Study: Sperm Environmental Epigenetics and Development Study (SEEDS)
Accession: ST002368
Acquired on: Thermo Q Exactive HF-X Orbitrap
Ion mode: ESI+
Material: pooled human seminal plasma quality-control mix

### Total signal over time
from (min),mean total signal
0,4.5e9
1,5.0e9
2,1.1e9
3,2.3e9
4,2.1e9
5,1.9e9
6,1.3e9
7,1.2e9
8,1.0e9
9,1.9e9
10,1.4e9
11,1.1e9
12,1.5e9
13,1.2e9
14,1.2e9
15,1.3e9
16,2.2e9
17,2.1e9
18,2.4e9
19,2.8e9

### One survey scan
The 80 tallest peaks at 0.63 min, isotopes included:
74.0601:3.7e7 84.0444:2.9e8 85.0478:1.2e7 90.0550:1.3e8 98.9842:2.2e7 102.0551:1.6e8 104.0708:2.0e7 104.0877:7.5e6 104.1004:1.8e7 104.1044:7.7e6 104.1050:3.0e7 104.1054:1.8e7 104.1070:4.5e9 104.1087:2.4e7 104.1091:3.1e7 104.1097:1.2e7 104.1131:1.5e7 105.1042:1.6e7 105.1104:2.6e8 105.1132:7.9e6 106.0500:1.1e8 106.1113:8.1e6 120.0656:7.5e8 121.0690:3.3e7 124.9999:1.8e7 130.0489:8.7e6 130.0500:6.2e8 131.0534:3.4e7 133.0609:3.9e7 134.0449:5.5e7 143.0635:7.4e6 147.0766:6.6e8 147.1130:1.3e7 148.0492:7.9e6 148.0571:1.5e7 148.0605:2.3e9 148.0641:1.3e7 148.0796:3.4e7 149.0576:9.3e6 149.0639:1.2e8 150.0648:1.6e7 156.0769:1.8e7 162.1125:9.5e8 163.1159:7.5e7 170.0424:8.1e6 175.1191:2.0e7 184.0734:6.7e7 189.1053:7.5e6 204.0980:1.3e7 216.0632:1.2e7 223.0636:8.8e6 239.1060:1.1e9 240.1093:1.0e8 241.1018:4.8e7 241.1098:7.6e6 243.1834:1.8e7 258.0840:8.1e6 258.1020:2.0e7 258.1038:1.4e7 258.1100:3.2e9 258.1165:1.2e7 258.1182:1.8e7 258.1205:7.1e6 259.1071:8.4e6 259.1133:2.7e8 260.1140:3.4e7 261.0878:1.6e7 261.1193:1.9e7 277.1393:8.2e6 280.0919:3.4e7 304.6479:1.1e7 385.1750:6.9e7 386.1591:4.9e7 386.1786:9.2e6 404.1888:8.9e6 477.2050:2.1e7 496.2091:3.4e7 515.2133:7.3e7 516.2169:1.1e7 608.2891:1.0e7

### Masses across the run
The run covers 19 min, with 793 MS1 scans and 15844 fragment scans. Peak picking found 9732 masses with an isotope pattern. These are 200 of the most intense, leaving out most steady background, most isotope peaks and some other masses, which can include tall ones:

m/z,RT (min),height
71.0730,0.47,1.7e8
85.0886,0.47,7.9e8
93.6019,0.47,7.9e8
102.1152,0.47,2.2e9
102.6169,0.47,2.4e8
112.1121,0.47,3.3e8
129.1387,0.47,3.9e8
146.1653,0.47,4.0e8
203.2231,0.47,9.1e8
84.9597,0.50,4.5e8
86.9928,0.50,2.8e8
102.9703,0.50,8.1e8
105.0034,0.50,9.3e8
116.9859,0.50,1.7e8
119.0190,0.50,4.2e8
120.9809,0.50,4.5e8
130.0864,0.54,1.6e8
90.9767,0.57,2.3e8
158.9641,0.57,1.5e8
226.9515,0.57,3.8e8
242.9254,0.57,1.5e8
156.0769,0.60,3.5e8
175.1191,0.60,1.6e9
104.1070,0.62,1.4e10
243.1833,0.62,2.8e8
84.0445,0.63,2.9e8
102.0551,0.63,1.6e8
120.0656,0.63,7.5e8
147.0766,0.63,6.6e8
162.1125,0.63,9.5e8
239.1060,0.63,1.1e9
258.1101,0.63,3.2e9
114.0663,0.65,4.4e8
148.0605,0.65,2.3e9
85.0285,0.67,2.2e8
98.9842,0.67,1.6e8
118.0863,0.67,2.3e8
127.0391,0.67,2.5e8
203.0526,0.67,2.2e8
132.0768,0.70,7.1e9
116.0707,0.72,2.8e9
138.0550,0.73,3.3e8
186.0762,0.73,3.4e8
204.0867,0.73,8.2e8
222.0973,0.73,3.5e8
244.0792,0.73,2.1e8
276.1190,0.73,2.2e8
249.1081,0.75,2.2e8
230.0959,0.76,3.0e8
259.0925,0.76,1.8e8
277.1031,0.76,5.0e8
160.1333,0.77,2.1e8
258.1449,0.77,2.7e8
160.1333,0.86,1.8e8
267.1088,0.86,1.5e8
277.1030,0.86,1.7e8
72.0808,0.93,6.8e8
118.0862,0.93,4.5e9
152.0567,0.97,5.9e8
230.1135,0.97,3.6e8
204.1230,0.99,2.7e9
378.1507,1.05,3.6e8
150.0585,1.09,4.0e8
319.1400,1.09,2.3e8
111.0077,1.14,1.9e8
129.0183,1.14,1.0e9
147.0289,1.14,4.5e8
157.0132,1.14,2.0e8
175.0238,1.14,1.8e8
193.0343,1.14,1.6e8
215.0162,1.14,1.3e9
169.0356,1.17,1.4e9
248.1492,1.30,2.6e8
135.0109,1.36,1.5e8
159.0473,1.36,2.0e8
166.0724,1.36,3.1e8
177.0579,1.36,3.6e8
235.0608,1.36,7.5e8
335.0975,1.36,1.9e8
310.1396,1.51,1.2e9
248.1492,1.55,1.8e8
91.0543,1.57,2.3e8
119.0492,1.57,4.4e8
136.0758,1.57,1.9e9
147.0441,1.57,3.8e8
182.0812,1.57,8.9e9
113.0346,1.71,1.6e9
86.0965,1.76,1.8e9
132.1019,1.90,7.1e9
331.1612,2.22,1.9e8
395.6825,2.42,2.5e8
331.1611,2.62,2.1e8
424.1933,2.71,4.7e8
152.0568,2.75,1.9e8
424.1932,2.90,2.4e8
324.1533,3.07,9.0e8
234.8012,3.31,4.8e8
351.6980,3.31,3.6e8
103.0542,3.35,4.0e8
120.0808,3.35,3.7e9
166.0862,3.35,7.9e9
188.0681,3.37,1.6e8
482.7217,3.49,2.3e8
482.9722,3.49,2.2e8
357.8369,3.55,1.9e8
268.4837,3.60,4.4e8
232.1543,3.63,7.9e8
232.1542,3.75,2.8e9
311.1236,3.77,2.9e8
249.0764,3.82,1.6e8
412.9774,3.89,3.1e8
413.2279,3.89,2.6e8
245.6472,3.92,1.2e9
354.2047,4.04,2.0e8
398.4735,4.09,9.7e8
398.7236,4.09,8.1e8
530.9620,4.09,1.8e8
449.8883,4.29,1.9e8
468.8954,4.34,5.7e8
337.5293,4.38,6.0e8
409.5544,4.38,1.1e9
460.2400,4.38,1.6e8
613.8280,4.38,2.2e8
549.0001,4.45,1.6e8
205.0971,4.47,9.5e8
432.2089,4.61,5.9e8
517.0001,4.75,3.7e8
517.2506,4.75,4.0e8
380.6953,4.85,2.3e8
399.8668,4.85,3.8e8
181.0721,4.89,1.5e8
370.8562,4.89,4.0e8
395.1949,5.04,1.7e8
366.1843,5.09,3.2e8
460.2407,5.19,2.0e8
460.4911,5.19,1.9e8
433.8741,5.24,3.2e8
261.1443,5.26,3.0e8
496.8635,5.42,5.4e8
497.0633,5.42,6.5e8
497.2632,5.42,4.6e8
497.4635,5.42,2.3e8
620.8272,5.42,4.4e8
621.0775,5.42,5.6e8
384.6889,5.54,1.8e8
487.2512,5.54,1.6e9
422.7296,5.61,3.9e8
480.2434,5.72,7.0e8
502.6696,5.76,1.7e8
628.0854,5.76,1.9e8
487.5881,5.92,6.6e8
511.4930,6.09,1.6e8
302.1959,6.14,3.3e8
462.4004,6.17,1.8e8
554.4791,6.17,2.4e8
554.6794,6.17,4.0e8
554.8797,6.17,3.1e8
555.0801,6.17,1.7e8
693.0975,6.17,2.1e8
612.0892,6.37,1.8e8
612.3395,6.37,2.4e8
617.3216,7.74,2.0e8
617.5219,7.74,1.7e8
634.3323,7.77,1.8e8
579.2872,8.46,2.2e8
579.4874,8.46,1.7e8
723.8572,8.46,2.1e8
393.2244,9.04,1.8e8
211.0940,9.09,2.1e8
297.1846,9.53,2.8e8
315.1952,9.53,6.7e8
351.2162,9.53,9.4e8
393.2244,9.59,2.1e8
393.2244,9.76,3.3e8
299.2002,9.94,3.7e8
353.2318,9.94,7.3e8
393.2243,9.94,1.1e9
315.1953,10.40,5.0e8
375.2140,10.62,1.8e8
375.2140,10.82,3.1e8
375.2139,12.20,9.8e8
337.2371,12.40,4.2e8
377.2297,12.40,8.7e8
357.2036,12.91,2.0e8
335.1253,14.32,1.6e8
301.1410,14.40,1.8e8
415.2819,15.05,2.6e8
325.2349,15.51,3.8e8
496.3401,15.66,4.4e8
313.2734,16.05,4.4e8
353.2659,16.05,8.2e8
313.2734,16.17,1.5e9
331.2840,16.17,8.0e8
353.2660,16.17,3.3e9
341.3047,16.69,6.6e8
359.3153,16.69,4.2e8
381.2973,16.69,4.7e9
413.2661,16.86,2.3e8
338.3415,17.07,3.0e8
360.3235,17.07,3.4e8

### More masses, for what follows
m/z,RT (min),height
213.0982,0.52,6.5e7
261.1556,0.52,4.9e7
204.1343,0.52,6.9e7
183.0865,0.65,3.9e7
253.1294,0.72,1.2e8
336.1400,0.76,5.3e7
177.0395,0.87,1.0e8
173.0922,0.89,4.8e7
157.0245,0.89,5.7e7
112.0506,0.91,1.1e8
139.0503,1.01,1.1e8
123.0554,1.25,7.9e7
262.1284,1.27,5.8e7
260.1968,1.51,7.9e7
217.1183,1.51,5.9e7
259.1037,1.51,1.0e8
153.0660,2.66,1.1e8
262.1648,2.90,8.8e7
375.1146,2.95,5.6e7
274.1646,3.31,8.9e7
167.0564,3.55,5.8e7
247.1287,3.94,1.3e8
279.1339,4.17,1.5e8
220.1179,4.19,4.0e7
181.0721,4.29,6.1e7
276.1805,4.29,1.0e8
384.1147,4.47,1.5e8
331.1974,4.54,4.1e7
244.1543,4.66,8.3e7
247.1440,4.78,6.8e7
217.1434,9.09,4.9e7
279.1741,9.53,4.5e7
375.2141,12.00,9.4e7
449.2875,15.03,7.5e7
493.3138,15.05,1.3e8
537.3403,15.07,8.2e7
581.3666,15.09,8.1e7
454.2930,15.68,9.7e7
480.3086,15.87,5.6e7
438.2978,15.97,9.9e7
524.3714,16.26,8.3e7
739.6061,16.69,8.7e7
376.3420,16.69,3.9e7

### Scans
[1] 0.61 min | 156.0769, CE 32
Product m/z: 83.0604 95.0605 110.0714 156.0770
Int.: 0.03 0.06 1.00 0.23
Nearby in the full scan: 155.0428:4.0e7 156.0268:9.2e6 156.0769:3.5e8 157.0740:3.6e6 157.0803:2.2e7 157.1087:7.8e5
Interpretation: [M+H]+ of C6H9N3O2: histidine, NC(Cc1c[nH]cn1)C(=O)O. Likely class: Carboxylic acids and derivatives.
Chance of each structure for C6H9N3O2 [M+H]+:
- histidine, NC(Cc1c[nH]cn1)C(=O)O, p=91%
- other, p=9%
Assigned peaks:
- 156.0770 C6H10N3O2+ precursor
- 110.0714 C5H8N3+ histidine immonium
- 95.0605 C5H7N2+

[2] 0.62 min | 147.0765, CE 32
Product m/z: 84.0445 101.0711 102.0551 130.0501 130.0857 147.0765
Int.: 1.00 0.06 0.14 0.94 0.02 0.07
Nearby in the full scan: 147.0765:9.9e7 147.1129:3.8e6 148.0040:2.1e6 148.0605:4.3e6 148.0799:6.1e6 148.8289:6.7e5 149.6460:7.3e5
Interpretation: [M+H]+ of Glutamine (C5H10N2O3); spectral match. N=C(O)CCC(N)C(=O)O. Compound class: Carboxylic acids and derivatives.
Assigned peaks:
- 147.0765 C5H11N2O3+ precursor
- 130.0501 C5H8NO3+
- 102.0551 C4H8NO2+
- 101.0711 C4H9N2O+
- 84.0445 C4H6NO+

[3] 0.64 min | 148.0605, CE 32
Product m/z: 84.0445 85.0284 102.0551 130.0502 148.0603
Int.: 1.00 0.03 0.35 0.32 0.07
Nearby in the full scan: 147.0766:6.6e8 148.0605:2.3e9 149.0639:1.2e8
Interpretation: [M+H]+ of glutamic acid (C5H9NO4); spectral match. NC(CCC(=O)O)C(=O)O. Belongs to Organic acids and derivatives / Carboxylic acids and derivatives.
Assigned peaks:
- 148.0603 C5H10NO4+ precursor
- 130.0502 C5H8NO3+
- 102.0551 C4H8NO2+
- 85.0284 C4H5O2+
- 84.0445 C4H6NO+

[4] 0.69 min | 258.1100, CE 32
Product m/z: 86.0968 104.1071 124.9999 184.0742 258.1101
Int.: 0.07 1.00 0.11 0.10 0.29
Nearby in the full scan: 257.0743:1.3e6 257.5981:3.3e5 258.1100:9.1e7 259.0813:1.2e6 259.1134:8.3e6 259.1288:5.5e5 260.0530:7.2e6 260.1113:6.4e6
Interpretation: Putatively Glycero-3-phosphocholine (C8H20NO6P, [M+H]+): C[N+](C)(C)CCOP(=O)([O-])OCC(O)CO. Class: Lipids and lipid-like molecules > Glycerophospholipids.
Assigned peaks:
- 258.1101 C8H21NO6P+ precursor
- 184.0742 C5H15NO4P+
- 124.9999 C2H6O4P+
- 104.1071 C5H14NO+
- 86.0968 C5H12N+

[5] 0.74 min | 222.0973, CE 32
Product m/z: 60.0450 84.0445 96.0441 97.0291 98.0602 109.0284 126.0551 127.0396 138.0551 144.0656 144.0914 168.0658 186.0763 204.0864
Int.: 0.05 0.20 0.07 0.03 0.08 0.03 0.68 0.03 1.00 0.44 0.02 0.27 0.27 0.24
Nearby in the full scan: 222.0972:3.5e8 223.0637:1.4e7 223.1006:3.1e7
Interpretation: Neutral formula C8H15NO6 ([M+H]+); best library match N-acetylglucosamine, SMILES CC(O)=NC1C(O)OC(CO)C(O)C1O. Could also be N-Acetyl-D-Mannosamine (CC(O)=NC(C=O)C(O)C(O)C(O)CO). (Organic oxygen compounds > Organooxygen compounds).
Assigned peaks:
- 204.0864 C8H14NO5+
- 186.0763 C8H12NO4+
- 168.0658 C8H10NO3+
- 144.0656 C6H10NO3+
- 138.0551 C7H8NO2+
- 127.0396 C6H7O3+
- 126.0551 C6H8NO2+
- 109.0284 C6H5O2+
- 98.0602 C5H8NO+
- 97.0291 C5H5O2+
- 96.0441 C5H6NO+
- 84.0445 C4H6NO+
- 60.0450 C2H6NO+

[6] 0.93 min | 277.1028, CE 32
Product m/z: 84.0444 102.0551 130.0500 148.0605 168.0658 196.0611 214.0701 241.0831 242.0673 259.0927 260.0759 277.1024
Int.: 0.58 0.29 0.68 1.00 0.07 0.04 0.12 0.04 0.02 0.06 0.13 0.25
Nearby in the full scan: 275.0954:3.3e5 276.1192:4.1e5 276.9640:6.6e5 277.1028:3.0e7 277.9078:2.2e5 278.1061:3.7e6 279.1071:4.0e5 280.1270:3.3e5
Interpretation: [M+H]+ of .gamma.-Glutamyl-L-glutamic Acid (C10H16N2O7); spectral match. O=C(O)C(CCC(=O)O)NC(=O)CCC(N)C(=O)O. Belongs to Organic acids and derivatives / Carboxylic acids and derivatives.
Assigned peaks:
- 277.1024 C10H17N2O7+ precursor
- 260.0759 C10H14NO7+
- 259.0927 C10H15N2O6+
- 196.0611 C9H10NO4+
- 168.0658 C8H10NO3+
- 148.0605 C5H10NO4+ from *NC(CCC(=O)O)C(=O)O
- 130.0500 C5H8NO3+ from *C(=O)CCC(N)C(=O)O
- 102.0551 C4H8NO2+ from *CCC(N)C(=O)O
- 84.0444 C4H6NO+

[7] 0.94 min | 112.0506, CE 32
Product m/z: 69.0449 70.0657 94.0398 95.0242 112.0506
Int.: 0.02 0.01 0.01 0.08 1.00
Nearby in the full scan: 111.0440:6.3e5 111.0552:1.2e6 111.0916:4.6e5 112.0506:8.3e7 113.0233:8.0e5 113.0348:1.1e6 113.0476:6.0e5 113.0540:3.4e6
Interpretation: Likely Cytosine, N=c1ccnc(O)[nH]1 (C4H5N3O, [M+H]+). Likely class: Diazines.
Chance of each structure for C4H5N3O [M+H]+:
- Cytosine, N=c1ccnc(O)[nH]1, p=89%
- other, p=11%
Assigned peaks:
- 112.0506 C4H6N3O+ precursor
- 95.0242 C4H3N2O+
- 94.0398 C4H4N3+
- 69.0449 C3H5N2+

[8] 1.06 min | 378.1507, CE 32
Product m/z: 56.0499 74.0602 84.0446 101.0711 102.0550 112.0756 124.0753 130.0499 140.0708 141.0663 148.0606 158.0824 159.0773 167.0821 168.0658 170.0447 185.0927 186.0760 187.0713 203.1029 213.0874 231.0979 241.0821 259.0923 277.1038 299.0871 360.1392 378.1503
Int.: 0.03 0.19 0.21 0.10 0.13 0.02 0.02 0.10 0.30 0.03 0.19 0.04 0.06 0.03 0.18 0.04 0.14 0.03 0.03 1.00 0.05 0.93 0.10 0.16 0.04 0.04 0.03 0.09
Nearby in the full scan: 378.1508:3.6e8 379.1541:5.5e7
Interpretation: Tentatively Thr-Glu-Glu, CC(O)C(N)C(=O)NC(CCC(=O)O)C(=O)NC(CCC(=O)O)C(=O)O or a related isomer (C14H23N3O9, [M+H]+).
Chance of each structure for C14H23N3O9 [M+H]+:
- Thr-Glu-Glu, CC(O)C(N)C(=O)NC(CCC(=O)O)C(=O)NC(CCC(=O)O)C(=O)O, p=35%
- other, p=65%
Assigned peaks:
- 378.1503 C14H24N3O9+ precursor
- 277.1038 C10H17N2O7+
- 259.0923 C10H15N2O6+
- 241.0821 C10H13N2O5+
- 231.0979 C9H15N2O5+
- 213.0874 C9H13N2O4+
- 203.1029 C8H15N2O4+
- 185.0927 C8H13N2O3+
- 170.0447 C7H8NO4+
- 168.0658 C8H10NO3+
- 159.0773 C6H11N2O3+
- 148.0606 C5H10NO4+
- 140.0708 C7H10NO2+
- 130.0499 C5H8NO3+
- 102.0550 C4H8NO2+
- 101.0711 C4H9N2O+
- 84.0446 C4H6NO+
- 74.0602 C3H8NO+

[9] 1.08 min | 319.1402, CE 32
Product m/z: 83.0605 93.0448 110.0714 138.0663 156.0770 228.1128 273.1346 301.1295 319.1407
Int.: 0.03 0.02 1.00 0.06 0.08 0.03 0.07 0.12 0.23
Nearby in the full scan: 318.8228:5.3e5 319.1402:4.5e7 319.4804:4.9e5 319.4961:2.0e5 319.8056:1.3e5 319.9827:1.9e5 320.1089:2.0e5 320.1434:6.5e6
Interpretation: Tentatively histidyltyrosine, NC(Cc1cnc[nH]1)C(=O)NC(Cc1ccc(O)cc1)C(=O)O or a related isomer (C15H18N4O4, [M+H]+). Likely class: Carboxylic acids and derivatives.
Chance of each structure for C15H18N4O4 [M+H]+:
- histidyltyrosine, NC(Cc1cnc[nH]1)C(=O)NC(Cc1ccc(O)cc1)C(=O)O, p=35%
- other, p=65%
Assigned peaks:
- 319.1407 C15H19N4O4+ precursor
- 301.1295 C15H17N4O3+
- 273.1346 C14H17N4O2+
- 156.0770 C6H10N3O2+
- 138.0663 C6H8N3O+
- 110.0714 C5H8N3+

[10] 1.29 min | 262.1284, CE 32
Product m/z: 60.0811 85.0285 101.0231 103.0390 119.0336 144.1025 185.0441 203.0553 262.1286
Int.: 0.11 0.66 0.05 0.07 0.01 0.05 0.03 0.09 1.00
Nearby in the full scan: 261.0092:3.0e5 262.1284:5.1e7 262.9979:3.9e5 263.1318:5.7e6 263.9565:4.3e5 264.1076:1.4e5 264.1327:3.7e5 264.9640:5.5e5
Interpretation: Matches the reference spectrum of CAR 4:1;O2: C11H19NO6, ion [M+H]+. (acylcarnitine).
Assigned peaks:
- 262.1286 C11H20NO6+ precursor
- 203.0553 C8H11O6+
- 185.0441 C8H9O5+
- 144.1025 C7H14NO2+
- 103.0390 C4H7O3+
- 101.0231 C4H5O3+
- 85.0285 C4H5O2+
- 60.0811 C3H10N+

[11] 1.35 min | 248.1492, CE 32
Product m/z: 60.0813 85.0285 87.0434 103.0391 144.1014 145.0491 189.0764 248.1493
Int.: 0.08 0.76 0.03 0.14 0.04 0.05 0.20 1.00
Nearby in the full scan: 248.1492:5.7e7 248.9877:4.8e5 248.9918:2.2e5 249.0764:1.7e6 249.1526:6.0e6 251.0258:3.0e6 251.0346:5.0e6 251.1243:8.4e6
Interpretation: CAR 4:0;O, C11H21NO5, [M+H]+ (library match). Belongs to acylcarnitine.
Assigned peaks:
- 248.1493 C11H22NO5+ precursor
- 189.0764 C8H13O5+
- 144.1014 C7H14NO2+
- 103.0391 C4H7O3+
- 85.0285 C4H5O2+
- 60.0813 C3H10N+

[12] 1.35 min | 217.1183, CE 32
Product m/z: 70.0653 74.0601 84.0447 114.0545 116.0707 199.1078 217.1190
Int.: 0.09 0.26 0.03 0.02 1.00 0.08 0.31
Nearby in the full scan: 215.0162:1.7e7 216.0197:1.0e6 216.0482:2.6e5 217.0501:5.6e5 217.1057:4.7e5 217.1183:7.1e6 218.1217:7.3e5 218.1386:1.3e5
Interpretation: Neutral formula C9H16N2O4 ([M+H]+); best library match H-thr-pro-oh, SMILES O=C(C(N)C(C)O)N1CCCC1C(=O)O. (Carboxylic acids and derivatives).
Assigned peaks:
- 217.1190 C9H17N2O4+ precursor
- 199.1078 C9H15N2O3+
- 116.0707 C5H10NO2+ from *N1CCCC1C(=O)O
- 114.0545 C5H8NO2+ from *N1CCCC1C(=O)O
- 84.0447 C4H6NO+
- 74.0601 C3H8NO+
- 70.0653 C4H8N+ pyrrolinium (proline/pyrrolidine immonium)

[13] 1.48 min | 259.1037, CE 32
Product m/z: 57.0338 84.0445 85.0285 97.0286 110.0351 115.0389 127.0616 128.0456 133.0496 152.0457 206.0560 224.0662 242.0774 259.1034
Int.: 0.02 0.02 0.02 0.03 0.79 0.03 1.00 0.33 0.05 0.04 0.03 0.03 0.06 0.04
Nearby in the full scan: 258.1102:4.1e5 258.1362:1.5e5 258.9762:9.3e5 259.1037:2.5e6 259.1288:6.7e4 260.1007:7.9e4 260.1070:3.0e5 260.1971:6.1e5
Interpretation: C9H14N4O5, seen as [M+H]+. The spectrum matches Acadesine, N=C(O)c1ncn(C2OC(CO)C(O)C2O)c1N (MSI level 2). Compound class: Nucleosides, nucleotides, and analogues / Imidazole ribonucleosides and ribonucleotides.
Assigned peaks:
- 259.1034 C9H15N4O5+ precursor
- 242.0774 C9H12N3O5+
- 224.0662 C9H10N3O4+
- 206.0560 C9H8N3O3+
- 152.0457 C6H6N3O2+
- 133.0496 C5H9O4+ from *C1OC(CO)C(O)C1O
- 128.0456 C4H6N3O2+
- 127.0616 C4H7N4O+ from *n1cnc(C(=N)O)c1N
- 115.0389 C5H7O3+
- 110.0351 C4H4N3O+
- 97.0286 C5H5O2+
- 85.0285 C4H5O2+
- 57.0338 C3H5O+

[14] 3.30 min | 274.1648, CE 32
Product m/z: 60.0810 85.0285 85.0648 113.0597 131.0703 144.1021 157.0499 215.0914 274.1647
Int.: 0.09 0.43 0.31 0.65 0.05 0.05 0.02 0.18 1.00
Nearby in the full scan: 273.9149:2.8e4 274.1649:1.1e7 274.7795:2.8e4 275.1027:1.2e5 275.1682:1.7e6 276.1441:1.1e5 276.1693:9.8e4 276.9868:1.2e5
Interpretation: Lipid: CAR 6:1;O (C13H23NO5, [M+H]+).
Assigned peaks:
- 274.1647 C13H24NO5+ precursor
- 215.0914 C10H15O5+
- 144.1021 C7H14NO2+
- 131.0703 C6H11O3+
- 113.0597 C6H9O2+
- 85.0648 C5H9O+
- 85.0285 C4H5O2+
- 60.0810 C3H10N+

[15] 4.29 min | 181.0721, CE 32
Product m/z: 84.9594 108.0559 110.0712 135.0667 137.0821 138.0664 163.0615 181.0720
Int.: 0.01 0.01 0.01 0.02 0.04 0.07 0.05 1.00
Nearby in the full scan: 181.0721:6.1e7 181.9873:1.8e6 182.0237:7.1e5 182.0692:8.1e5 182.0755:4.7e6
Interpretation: Level 2: Theobromine | C7H8N4O2 | [M+H]+ | O=c1[nH]c(=O)n(C)c2ncn(C)c12. Compound class: Imidazopyrimidines.
Assigned peaks:
- 181.0720 C7H9N4O2+ precursor
- 163.0615 C7H7N4O+
- 138.0664 C6H8N3O+
- 137.0821 C6H9N4+
- 135.0667 C6H7N4+
- 110.0712 C5H8N3+
- 108.0559 C5H6N3+

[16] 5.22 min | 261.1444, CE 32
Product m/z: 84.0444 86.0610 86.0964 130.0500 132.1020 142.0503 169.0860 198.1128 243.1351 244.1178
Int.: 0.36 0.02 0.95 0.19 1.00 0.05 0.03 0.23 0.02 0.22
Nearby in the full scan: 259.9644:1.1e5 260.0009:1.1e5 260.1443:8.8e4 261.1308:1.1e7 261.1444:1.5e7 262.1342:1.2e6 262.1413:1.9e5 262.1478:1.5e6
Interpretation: C11H20N2O5, seen as [M+H]+. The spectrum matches gamma-Glutamylleucine, CC(C)CC(N=C(O)CCC(N)C(=O)O)C(=O)O (MSI level 2). Stereochemistry is not determined. Compound class: Organic acids and derivatives > Carboxylic acids and derivatives.
Assigned peaks:
- 244.1178 C11H18NO5+
- 243.1351 C11H19N2O4+
- 198.1128 C10H16NO3+
- 169.0860 C9H13O3+
- 142.0503 C6H8NO3+
- 132.1020 C6H14NO2+
- 130.0500 C5H8NO3+
- 86.0964 C5H12N+
- 86.0610 C4H8NO+
- 84.0444 C4H6NO+

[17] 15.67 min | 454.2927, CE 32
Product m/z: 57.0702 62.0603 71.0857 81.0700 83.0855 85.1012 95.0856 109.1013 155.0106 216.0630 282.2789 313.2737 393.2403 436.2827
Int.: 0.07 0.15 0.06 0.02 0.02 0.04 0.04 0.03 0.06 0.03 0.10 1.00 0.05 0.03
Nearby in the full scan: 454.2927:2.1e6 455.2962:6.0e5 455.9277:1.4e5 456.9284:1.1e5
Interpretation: LPE 16:0, C21H44NO7P, [M+H]+; lysophosphatidylethanolamine by its class-specific fragments.
Assigned peaks:
- 393.2403 C19H38O6P+
- 313.2737 C19H37O3+
- 282.2789 C18H36NO+
- 155.0106 C3H8O5P+
- 95.0856 C7H11+
- 85.1012 C6H13+
- 71.0857 C5H11+
- 62.0603 C2H8NO+
- 57.0702 C4H9+

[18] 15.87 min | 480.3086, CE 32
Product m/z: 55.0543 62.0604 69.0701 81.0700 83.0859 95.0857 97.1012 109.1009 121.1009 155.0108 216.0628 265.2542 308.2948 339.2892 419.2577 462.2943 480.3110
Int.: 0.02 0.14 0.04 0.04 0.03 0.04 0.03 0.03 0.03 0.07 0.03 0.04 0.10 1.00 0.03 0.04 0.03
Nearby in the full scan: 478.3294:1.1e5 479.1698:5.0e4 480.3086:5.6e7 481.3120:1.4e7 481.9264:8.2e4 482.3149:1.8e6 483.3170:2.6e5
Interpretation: [M+H]+ of LPE 18:1, C23H46NO7P (rule-based lipid annotation).
Assigned peaks:
- 480.3110 C23H47NO7P+ precursor
- 339.2892 C21H39O3+
- 308.2948 C20H38NO+
- 155.0108 C3H8O5P+
- 95.0857 C7H11+
- 62.0604 C2H8NO+

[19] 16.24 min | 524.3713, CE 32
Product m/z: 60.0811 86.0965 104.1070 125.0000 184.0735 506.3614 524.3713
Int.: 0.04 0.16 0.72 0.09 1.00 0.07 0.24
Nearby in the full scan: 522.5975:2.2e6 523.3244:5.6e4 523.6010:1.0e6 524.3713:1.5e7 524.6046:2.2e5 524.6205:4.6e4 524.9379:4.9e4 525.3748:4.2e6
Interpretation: Level 3: LPC 18:0 | C26H54NO7P | [M+H]+.
Assigned peaks:
- 524.3713 C26H55NO7P+ precursor
- 506.3614 C26H53NO6P+
- 184.0735 C5H15NO4P+
- 125.0000 C2H6O4P+
- 104.1070 C5H14NO+
- 86.0965 C5H12N+
- 60.0811 C3H10N+

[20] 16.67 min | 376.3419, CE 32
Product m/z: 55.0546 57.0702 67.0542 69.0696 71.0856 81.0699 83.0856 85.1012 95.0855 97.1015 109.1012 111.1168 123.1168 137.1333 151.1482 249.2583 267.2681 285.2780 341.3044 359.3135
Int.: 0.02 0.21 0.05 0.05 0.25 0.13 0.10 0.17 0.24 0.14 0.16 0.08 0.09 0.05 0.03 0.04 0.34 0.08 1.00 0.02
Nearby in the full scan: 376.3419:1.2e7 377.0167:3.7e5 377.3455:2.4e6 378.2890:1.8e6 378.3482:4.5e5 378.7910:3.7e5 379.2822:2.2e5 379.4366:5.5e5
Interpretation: C21H42O4, seen as [M+NH4]+: MG 18:0. Compound class: monoacylglycerol.
Assigned peaks:
- 341.3044 C21H41O3+
- 285.2780 C18H37O2+
- 267.2681 C18H35O+
- 249.2583 C18H33+
- 151.1482 C11H19+
- 137.1333 C10H17+
- 123.1168 C9H15+
- 111.1168 C8H15+
- 109.1012 C8H13+
- 97.1015 C7H13+
- 95.0855 C7H11+
- 85.1012 C6H13+
- 83.0856 C6H11+
- 81.0699 C6H9+
- 71.0856 C5H11+

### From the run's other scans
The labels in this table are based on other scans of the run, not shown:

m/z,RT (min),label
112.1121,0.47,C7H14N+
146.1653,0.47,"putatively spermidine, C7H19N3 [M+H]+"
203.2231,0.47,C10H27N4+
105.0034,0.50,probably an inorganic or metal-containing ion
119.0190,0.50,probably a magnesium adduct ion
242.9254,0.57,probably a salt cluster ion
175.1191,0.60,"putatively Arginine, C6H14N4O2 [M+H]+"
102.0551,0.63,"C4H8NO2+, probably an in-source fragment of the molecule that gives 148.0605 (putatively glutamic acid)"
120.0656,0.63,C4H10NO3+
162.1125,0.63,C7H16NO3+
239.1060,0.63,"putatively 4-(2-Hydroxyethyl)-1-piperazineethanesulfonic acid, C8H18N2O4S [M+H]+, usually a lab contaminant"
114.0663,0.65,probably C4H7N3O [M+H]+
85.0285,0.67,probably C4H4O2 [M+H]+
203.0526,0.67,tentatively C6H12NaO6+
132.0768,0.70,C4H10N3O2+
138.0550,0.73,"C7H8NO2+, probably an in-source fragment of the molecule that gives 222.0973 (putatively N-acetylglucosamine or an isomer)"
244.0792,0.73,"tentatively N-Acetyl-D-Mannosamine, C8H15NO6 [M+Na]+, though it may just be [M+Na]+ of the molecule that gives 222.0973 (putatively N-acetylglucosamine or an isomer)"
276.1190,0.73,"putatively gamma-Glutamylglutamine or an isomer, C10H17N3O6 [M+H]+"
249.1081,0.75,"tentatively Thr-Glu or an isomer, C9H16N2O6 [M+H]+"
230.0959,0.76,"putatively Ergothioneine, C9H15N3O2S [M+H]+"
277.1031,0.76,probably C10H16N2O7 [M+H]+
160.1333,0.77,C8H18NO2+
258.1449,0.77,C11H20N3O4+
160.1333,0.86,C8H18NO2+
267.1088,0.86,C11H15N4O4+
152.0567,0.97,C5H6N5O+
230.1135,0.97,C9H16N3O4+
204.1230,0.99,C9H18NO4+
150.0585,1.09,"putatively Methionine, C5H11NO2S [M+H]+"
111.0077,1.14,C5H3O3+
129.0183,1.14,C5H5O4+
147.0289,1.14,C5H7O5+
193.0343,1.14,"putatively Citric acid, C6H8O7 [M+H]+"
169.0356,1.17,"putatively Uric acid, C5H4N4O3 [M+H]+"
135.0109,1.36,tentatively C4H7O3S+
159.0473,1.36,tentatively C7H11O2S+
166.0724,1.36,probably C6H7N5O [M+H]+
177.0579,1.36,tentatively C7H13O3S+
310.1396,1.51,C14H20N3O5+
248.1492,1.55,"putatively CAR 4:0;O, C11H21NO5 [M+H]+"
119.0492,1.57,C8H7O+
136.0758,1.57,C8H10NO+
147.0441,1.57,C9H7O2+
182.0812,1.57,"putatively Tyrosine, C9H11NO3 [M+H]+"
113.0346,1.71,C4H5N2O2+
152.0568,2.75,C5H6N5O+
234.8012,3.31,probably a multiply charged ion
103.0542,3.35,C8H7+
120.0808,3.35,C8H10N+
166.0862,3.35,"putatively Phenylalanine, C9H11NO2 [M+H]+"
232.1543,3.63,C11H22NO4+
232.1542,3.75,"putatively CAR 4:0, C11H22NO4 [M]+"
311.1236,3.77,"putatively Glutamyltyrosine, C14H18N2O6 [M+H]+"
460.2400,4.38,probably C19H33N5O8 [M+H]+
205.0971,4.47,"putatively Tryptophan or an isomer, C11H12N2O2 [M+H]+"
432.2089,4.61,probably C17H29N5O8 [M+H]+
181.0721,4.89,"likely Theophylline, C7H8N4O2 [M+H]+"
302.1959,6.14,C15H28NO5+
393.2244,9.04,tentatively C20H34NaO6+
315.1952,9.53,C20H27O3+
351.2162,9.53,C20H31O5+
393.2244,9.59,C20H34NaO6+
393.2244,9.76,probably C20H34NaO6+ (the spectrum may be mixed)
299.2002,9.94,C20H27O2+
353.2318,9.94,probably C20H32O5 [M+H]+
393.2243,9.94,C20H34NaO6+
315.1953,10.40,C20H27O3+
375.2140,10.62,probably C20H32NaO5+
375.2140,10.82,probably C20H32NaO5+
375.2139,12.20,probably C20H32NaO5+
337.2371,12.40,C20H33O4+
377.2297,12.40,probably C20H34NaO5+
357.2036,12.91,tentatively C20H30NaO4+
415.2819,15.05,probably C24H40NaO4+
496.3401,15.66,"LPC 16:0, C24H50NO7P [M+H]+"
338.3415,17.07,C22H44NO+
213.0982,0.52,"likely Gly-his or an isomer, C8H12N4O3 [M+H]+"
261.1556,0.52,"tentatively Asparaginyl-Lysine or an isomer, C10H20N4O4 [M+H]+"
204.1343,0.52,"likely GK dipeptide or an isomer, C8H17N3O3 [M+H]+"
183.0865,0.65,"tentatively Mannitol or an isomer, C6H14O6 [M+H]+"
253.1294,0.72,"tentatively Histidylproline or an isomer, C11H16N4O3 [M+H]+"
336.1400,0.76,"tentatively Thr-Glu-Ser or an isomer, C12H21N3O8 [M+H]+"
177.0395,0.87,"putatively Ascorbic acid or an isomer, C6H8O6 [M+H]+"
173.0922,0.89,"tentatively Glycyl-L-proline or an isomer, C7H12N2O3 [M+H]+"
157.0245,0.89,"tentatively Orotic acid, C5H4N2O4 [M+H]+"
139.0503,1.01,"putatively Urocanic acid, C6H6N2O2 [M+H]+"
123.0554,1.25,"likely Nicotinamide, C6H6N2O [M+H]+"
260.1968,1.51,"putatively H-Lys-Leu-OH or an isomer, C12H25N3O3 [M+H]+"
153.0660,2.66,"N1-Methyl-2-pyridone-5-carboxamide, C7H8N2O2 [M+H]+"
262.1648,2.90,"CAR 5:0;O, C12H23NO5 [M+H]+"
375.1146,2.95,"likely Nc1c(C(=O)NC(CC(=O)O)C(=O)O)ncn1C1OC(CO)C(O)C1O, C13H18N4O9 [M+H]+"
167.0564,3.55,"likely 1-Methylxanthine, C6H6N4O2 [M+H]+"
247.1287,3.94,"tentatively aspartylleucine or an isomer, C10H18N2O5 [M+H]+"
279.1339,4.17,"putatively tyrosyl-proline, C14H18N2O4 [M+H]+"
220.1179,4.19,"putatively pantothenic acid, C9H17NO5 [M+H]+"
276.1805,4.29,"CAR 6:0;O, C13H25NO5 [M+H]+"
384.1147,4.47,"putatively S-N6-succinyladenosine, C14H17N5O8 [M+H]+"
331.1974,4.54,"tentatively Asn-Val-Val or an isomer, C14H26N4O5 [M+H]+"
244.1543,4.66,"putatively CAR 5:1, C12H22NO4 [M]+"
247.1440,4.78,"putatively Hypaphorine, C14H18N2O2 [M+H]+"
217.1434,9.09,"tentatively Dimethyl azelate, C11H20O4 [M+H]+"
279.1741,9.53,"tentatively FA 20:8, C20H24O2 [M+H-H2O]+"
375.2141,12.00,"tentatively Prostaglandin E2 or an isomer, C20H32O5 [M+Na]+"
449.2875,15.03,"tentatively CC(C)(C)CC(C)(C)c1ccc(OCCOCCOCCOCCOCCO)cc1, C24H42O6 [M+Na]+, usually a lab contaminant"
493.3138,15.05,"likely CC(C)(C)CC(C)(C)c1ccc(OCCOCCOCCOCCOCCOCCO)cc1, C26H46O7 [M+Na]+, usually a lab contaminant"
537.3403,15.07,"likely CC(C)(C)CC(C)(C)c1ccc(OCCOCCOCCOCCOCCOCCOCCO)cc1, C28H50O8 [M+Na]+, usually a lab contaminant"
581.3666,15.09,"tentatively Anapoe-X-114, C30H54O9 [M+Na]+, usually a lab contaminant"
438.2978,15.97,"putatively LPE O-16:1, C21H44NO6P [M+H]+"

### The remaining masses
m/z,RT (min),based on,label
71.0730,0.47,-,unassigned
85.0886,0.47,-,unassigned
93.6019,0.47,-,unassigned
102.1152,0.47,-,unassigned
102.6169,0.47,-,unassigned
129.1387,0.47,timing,probably [M+H-NH3]+ of the molecule that gives 146.1653 (putatively spermidine)
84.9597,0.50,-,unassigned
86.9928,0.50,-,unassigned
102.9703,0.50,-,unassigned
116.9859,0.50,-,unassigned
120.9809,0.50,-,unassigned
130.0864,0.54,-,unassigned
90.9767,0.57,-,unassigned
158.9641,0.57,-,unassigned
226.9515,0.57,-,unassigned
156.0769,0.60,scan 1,"histidine, C6H9N3O2 [M+H]+"
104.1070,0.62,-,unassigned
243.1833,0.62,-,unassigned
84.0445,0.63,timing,probably an in-source fragment of the molecule that gives 148.0605 (putatively glutamic acid)
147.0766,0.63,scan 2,"putatively Glutamine, C5H10N2O3 [M+H]+"
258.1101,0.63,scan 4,"putatively Glycero-3-phosphocholine, C8H20NO6P [M+H]+"
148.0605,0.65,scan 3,"putatively glutamic acid, C5H9NO4 [M+H]+"
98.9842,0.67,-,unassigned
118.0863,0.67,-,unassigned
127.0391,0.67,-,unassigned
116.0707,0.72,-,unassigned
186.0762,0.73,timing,probably [M+H-2H2O]+ of the molecule that gives 222.0973 (putatively N-acetylglucosamine or an isomer)
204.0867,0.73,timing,probably [M+H-H2O]+ of the molecule that gives 222.0973 (putatively N-acetylglucosamine or an isomer)
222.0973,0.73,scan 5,"putatively N-acetylglucosamine or an isomer, C8H15NO6 [M+H]+"
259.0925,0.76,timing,probably [M+H-H2O]+ of the molecule that gives 277.1031 (C10H16N2O7)
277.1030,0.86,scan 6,"putatively .gamma.-Glutamyl-L-glutamic Acid, C10H16N2O7 [M+H]+"
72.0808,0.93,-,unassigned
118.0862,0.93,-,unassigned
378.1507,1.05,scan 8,"tentatively Thr-Glu-Glu or an isomer, C14H23N3O9 [M+H]+"
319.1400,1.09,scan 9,"tentatively histidyltyrosine or an isomer, C15H18N4O4 [M+H]+"
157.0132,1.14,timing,probably [M+H-2H2O]+ of the molecule that gives 193.0343 (putatively Citric acid)
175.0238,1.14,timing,probably [M+H-H2O]+ of the molecule that gives 193.0343 (putatively Citric acid)
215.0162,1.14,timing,probably [M+Na]+ of the molecule that gives 193.0343 (putatively Citric acid)
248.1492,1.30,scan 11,"putatively CAR 4:0;O, C11H21NO5 [M+H]+"
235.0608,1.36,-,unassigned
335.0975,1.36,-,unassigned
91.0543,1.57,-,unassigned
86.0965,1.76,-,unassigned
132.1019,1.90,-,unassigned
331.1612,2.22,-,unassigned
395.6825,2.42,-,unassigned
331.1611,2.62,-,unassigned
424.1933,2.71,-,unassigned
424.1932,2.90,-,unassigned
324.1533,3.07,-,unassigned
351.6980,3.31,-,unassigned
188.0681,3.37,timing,probably [M+Na]+ of the molecule that gives 166.0862 (putatively Phenylalanine)
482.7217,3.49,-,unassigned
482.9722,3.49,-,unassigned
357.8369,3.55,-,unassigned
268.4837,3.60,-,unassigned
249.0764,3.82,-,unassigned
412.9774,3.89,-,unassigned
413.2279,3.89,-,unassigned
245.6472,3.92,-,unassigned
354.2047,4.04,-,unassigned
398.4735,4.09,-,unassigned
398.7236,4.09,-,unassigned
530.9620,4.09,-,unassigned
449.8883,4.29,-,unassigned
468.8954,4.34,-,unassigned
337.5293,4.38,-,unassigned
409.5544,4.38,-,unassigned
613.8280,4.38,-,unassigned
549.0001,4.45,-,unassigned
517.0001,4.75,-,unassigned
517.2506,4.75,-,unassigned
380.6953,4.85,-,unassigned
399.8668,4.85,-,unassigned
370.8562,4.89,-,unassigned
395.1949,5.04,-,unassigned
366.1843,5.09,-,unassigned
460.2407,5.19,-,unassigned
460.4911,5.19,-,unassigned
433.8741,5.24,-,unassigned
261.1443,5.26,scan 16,"putatively gamma-Glutamylleucine or an isomer, C11H20N2O5 [M+H]+"
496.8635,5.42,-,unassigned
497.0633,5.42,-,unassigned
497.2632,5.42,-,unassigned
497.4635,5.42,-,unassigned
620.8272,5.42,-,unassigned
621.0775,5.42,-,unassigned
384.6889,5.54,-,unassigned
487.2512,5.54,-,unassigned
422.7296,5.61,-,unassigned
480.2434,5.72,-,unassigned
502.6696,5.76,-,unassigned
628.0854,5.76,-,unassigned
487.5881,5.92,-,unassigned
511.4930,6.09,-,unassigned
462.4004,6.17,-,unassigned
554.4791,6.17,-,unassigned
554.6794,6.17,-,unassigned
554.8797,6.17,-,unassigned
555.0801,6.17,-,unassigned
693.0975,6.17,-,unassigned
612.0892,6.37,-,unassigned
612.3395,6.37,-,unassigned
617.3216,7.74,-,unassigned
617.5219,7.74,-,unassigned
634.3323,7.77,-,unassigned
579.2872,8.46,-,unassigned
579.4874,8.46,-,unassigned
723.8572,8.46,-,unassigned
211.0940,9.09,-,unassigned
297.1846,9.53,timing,probably [M+H]+ of the molecule that gives 279.1741 (tentatively FA 20:8)
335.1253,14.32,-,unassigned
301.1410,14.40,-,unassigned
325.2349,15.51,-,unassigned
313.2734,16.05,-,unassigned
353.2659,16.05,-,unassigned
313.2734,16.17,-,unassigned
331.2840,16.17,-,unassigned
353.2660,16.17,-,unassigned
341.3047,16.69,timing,probably [M+H-H2O]+ of the molecule that gives 376.3420 (putatively MG 18:0)
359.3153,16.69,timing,probably [M+H]+ of the molecule that gives 376.3420 (putatively MG 18:0)
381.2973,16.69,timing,probably [M+Na]+ of the molecule that gives 376.3420 (putatively MG 18:0)
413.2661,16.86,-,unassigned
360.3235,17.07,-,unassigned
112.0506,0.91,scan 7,"likely Cytosine, C4H5N3O [M+H]+"
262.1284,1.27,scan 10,"putatively CAR 4:1;O2, C11H19NO6 [M+H]+"
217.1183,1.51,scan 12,"putatively H-thr-pro-oh, C9H16N2O4 [M+H]+"
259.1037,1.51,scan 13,"putatively Acadesine, C9H14N4O5 [M+H]+"
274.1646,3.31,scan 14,"CAR 6:1;O, C13H23NO5 [M+H]+"
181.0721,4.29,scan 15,"putatively Theobromine, C7H8N4O2 [M+H]+"
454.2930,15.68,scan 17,"LPE 16:0, C21H44NO7P [M+H]+"
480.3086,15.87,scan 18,"LPE 18:1, C23H46NO7P [M+H]+"
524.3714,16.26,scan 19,"LPC 18:0, C26H54NO7P [M+H]+"
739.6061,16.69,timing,probably [2M+Na]+ of the molecule that gives 376.3420 (putatively MG 18:0)
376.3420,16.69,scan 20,"putatively MG 18:0, C21H42O4 [M+NH4]+"

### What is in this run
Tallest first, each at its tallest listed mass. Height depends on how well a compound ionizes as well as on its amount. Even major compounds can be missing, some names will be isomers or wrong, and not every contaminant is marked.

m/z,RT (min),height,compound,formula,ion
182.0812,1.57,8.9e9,putatively Tyrosine,C9H11NO3,[M+H]+
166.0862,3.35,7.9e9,putatively Phenylalanine,C9H11NO2,[M+H]+
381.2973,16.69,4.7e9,putatively MG 18:0,C21H42O4,probably [M+Na]+
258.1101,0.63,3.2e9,putatively Glycero-3-phosphocholine,C8H20NO6P,[M+H]+
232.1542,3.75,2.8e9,putatively CAR 4:0,C11H22NO4,[M]+
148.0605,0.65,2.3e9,putatively glutamic acid,C5H9NO4,[M+H]+
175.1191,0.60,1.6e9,putatively Arginine,C6H14N4O2,[M+H]+
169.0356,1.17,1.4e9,putatively Uric acid,C5H4N4O3,[M+H]+
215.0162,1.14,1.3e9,putatively Citric acid,C6H8O7,probably [M+Na]+
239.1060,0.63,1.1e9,"putatively 4-(2-Hydroxyethyl)-1-piperazineethanesulfonic acid, usually a lab contaminant",C8H18N2O4S,[M+H]+
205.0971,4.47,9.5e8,putatively Tryptophan or an isomer,C11H12N2O2,[M+H]+
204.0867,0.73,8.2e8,putatively N-acetylglucosamine or an isomer,C8H15NO6,probably [M+H-H2O]+
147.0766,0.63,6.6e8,putatively Glutamine,C5H10N2O3,[M+H]+
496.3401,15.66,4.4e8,LPC 16:0,C24H50NO7P,[M+H]+
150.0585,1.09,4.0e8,putatively Methionine,C5H11NO2S,[M+H]+
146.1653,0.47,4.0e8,putatively spermidine,C7H19N3,[M+H]+
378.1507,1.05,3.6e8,tentatively Thr-Glu-Glu or an isomer,C14H23N3O9,[M+H]+
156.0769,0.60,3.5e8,histidine,C6H9N3O2,[M+H]+
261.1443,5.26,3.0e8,putatively gamma-Glutamylleucine or an isomer,C11H20N2O5,[M+H]+
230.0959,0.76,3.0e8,putatively Ergothioneine,C9H15N3O2S,[M+H]+
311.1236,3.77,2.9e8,putatively Glutamyltyrosine,C14H18N2O6,[M+H]+
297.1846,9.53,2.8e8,tentatively FA 20:8,C20H24O2,probably [M+H]+
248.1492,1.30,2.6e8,putatively CAR 4:0;O,C11H21NO5,[M+H]+
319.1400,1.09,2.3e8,tentatively histidyltyrosine or an isomer,C15H18N4O4,[M+H]+
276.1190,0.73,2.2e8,putatively gamma-Glutamylglutamine or an isomer,C10H17N3O6,[M+H]+
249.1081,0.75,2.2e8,tentatively Thr-Glu or an isomer,C9H16N2O6,[M+H]+
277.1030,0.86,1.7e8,putatively .gamma.-Glutamyl-L-glutamic Acid,C10H16N2O7,[M+H]+
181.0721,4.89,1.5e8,likely Theophylline,C7H8N4O2,[M+H]+
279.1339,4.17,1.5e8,putatively tyrosyl-proline,C14H18N2O4,[M+H]+
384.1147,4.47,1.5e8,putatively S-N6-succinyladenosine,C14H17N5O8,[M+H]+
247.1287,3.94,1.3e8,tentatively aspartylleucine or an isomer,C10H18N2O5,[M+H]+
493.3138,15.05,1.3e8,"likely CC(C)(C)CC(C)(C)c1ccc(OCCOCCOCCOCCOCCOCCO)cc1, usually a lab contaminant",C26H46O7,[M+Na]+
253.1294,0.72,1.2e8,tentatively Histidylproline or an isomer,C11H16N4O3,[M+H]+
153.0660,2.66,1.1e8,N1-Methyl-2-pyridone-5-carboxamide,C7H8N2O2,[M+H]+
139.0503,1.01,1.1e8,putatively Urocanic acid,C6H6N2O2,[M+H]+
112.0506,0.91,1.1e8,likely Cytosine,C4H5N3O,[M+H]+
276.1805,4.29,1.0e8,CAR 6:0;O,C13H25NO5,[M+H]+
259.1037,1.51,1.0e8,putatively Acadesine,C9H14N4O5,[M+H]+
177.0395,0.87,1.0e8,putatively Ascorbic acid or an isomer,C6H8O6,[M+H]+
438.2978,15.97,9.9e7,putatively LPE O-16:1,C21H44NO6P,[M+H]+
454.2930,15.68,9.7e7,LPE 16:0,C21H44NO7P,[M+H]+
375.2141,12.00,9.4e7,tentatively Prostaglandin E2 or an isomer,C20H32O5,[M+Na]+
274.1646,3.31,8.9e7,CAR 6:1;O,C13H23NO5,[M+H]+
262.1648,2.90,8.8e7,CAR 5:0;O,C12H23NO5,[M+H]+
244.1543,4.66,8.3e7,putatively CAR 5:1,C12H22NO4,[M]+
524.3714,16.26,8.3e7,LPC 18:0,C26H54NO7P,[M+H]+
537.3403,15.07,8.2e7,"likely CC(C)(C)CC(C)(C)c1ccc(OCCOCCOCCOCCOCCOCCOCCO)cc1, usually a lab contaminant",C28H50O8,[M+Na]+
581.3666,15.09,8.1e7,"tentatively Anapoe-X-114, usually a lab contaminant",C30H54O9,[M+Na]+
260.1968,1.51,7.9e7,putatively H-Lys-Leu-OH or an isomer,C12H25N3O3,[M+H]+
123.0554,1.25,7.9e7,likely Nicotinamide,C6H6N2O,[M+H]+
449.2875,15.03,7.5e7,"tentatively CC(C)(C)CC(C)(C)c1ccc(OCCOCCOCCOCCOCCO)cc1, usually a lab contaminant",C24H42O6,[M+Na]+
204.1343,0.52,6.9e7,likely GK dipeptide or an isomer,C8H17N3O3,[M+H]+
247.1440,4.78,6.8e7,putatively Hypaphorine,C14H18N2O2,[M+H]+
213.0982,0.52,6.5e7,likely Gly-his or an isomer,C8H12N4O3,[M+H]+
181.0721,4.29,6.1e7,putatively Theobromine,C7H8N4O2,[M+H]+
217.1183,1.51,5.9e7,putatively H-thr-pro-oh,C9H16N2O4,[M+H]+
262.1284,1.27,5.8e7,putatively CAR 4:1;O2,C11H19NO6,[M+H]+
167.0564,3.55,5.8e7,likely 1-Methylxanthine,C6H6N4O2,[M+H]+
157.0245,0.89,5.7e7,tentatively Orotic acid,C5H4N2O4,[M+H]+
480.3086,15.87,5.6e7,LPE 18:1,C23H46NO7P,[M+H]+
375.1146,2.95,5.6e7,likely Nc1c(C(=O)NC(CC(=O)O)C(=O)O)ncn1C1OC(CO)C(O)C1O,C13H18N4O9,[M+H]+
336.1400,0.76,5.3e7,tentatively Thr-Glu-Ser or an isomer,C12H21N3O8,[M+H]+
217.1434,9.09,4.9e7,tentatively Dimethyl azelate,C11H20O4,[M+H]+
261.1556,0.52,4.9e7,tentatively Asparaginyl-Lysine or an isomer,C10H20N4O4,[M+H]+
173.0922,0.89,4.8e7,tentatively Glycyl-L-proline or an isomer,C7H12N2O3,[M+H]+
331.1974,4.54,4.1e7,tentatively Asn-Val-Val or an isomer,C14H26N4O5,[M+H]+
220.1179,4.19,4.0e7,putatively pantothenic acid,C9H17NO5,[M+H]+
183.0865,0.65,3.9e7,tentatively Mannitol or an isomer,C6H14O6,[M+H]+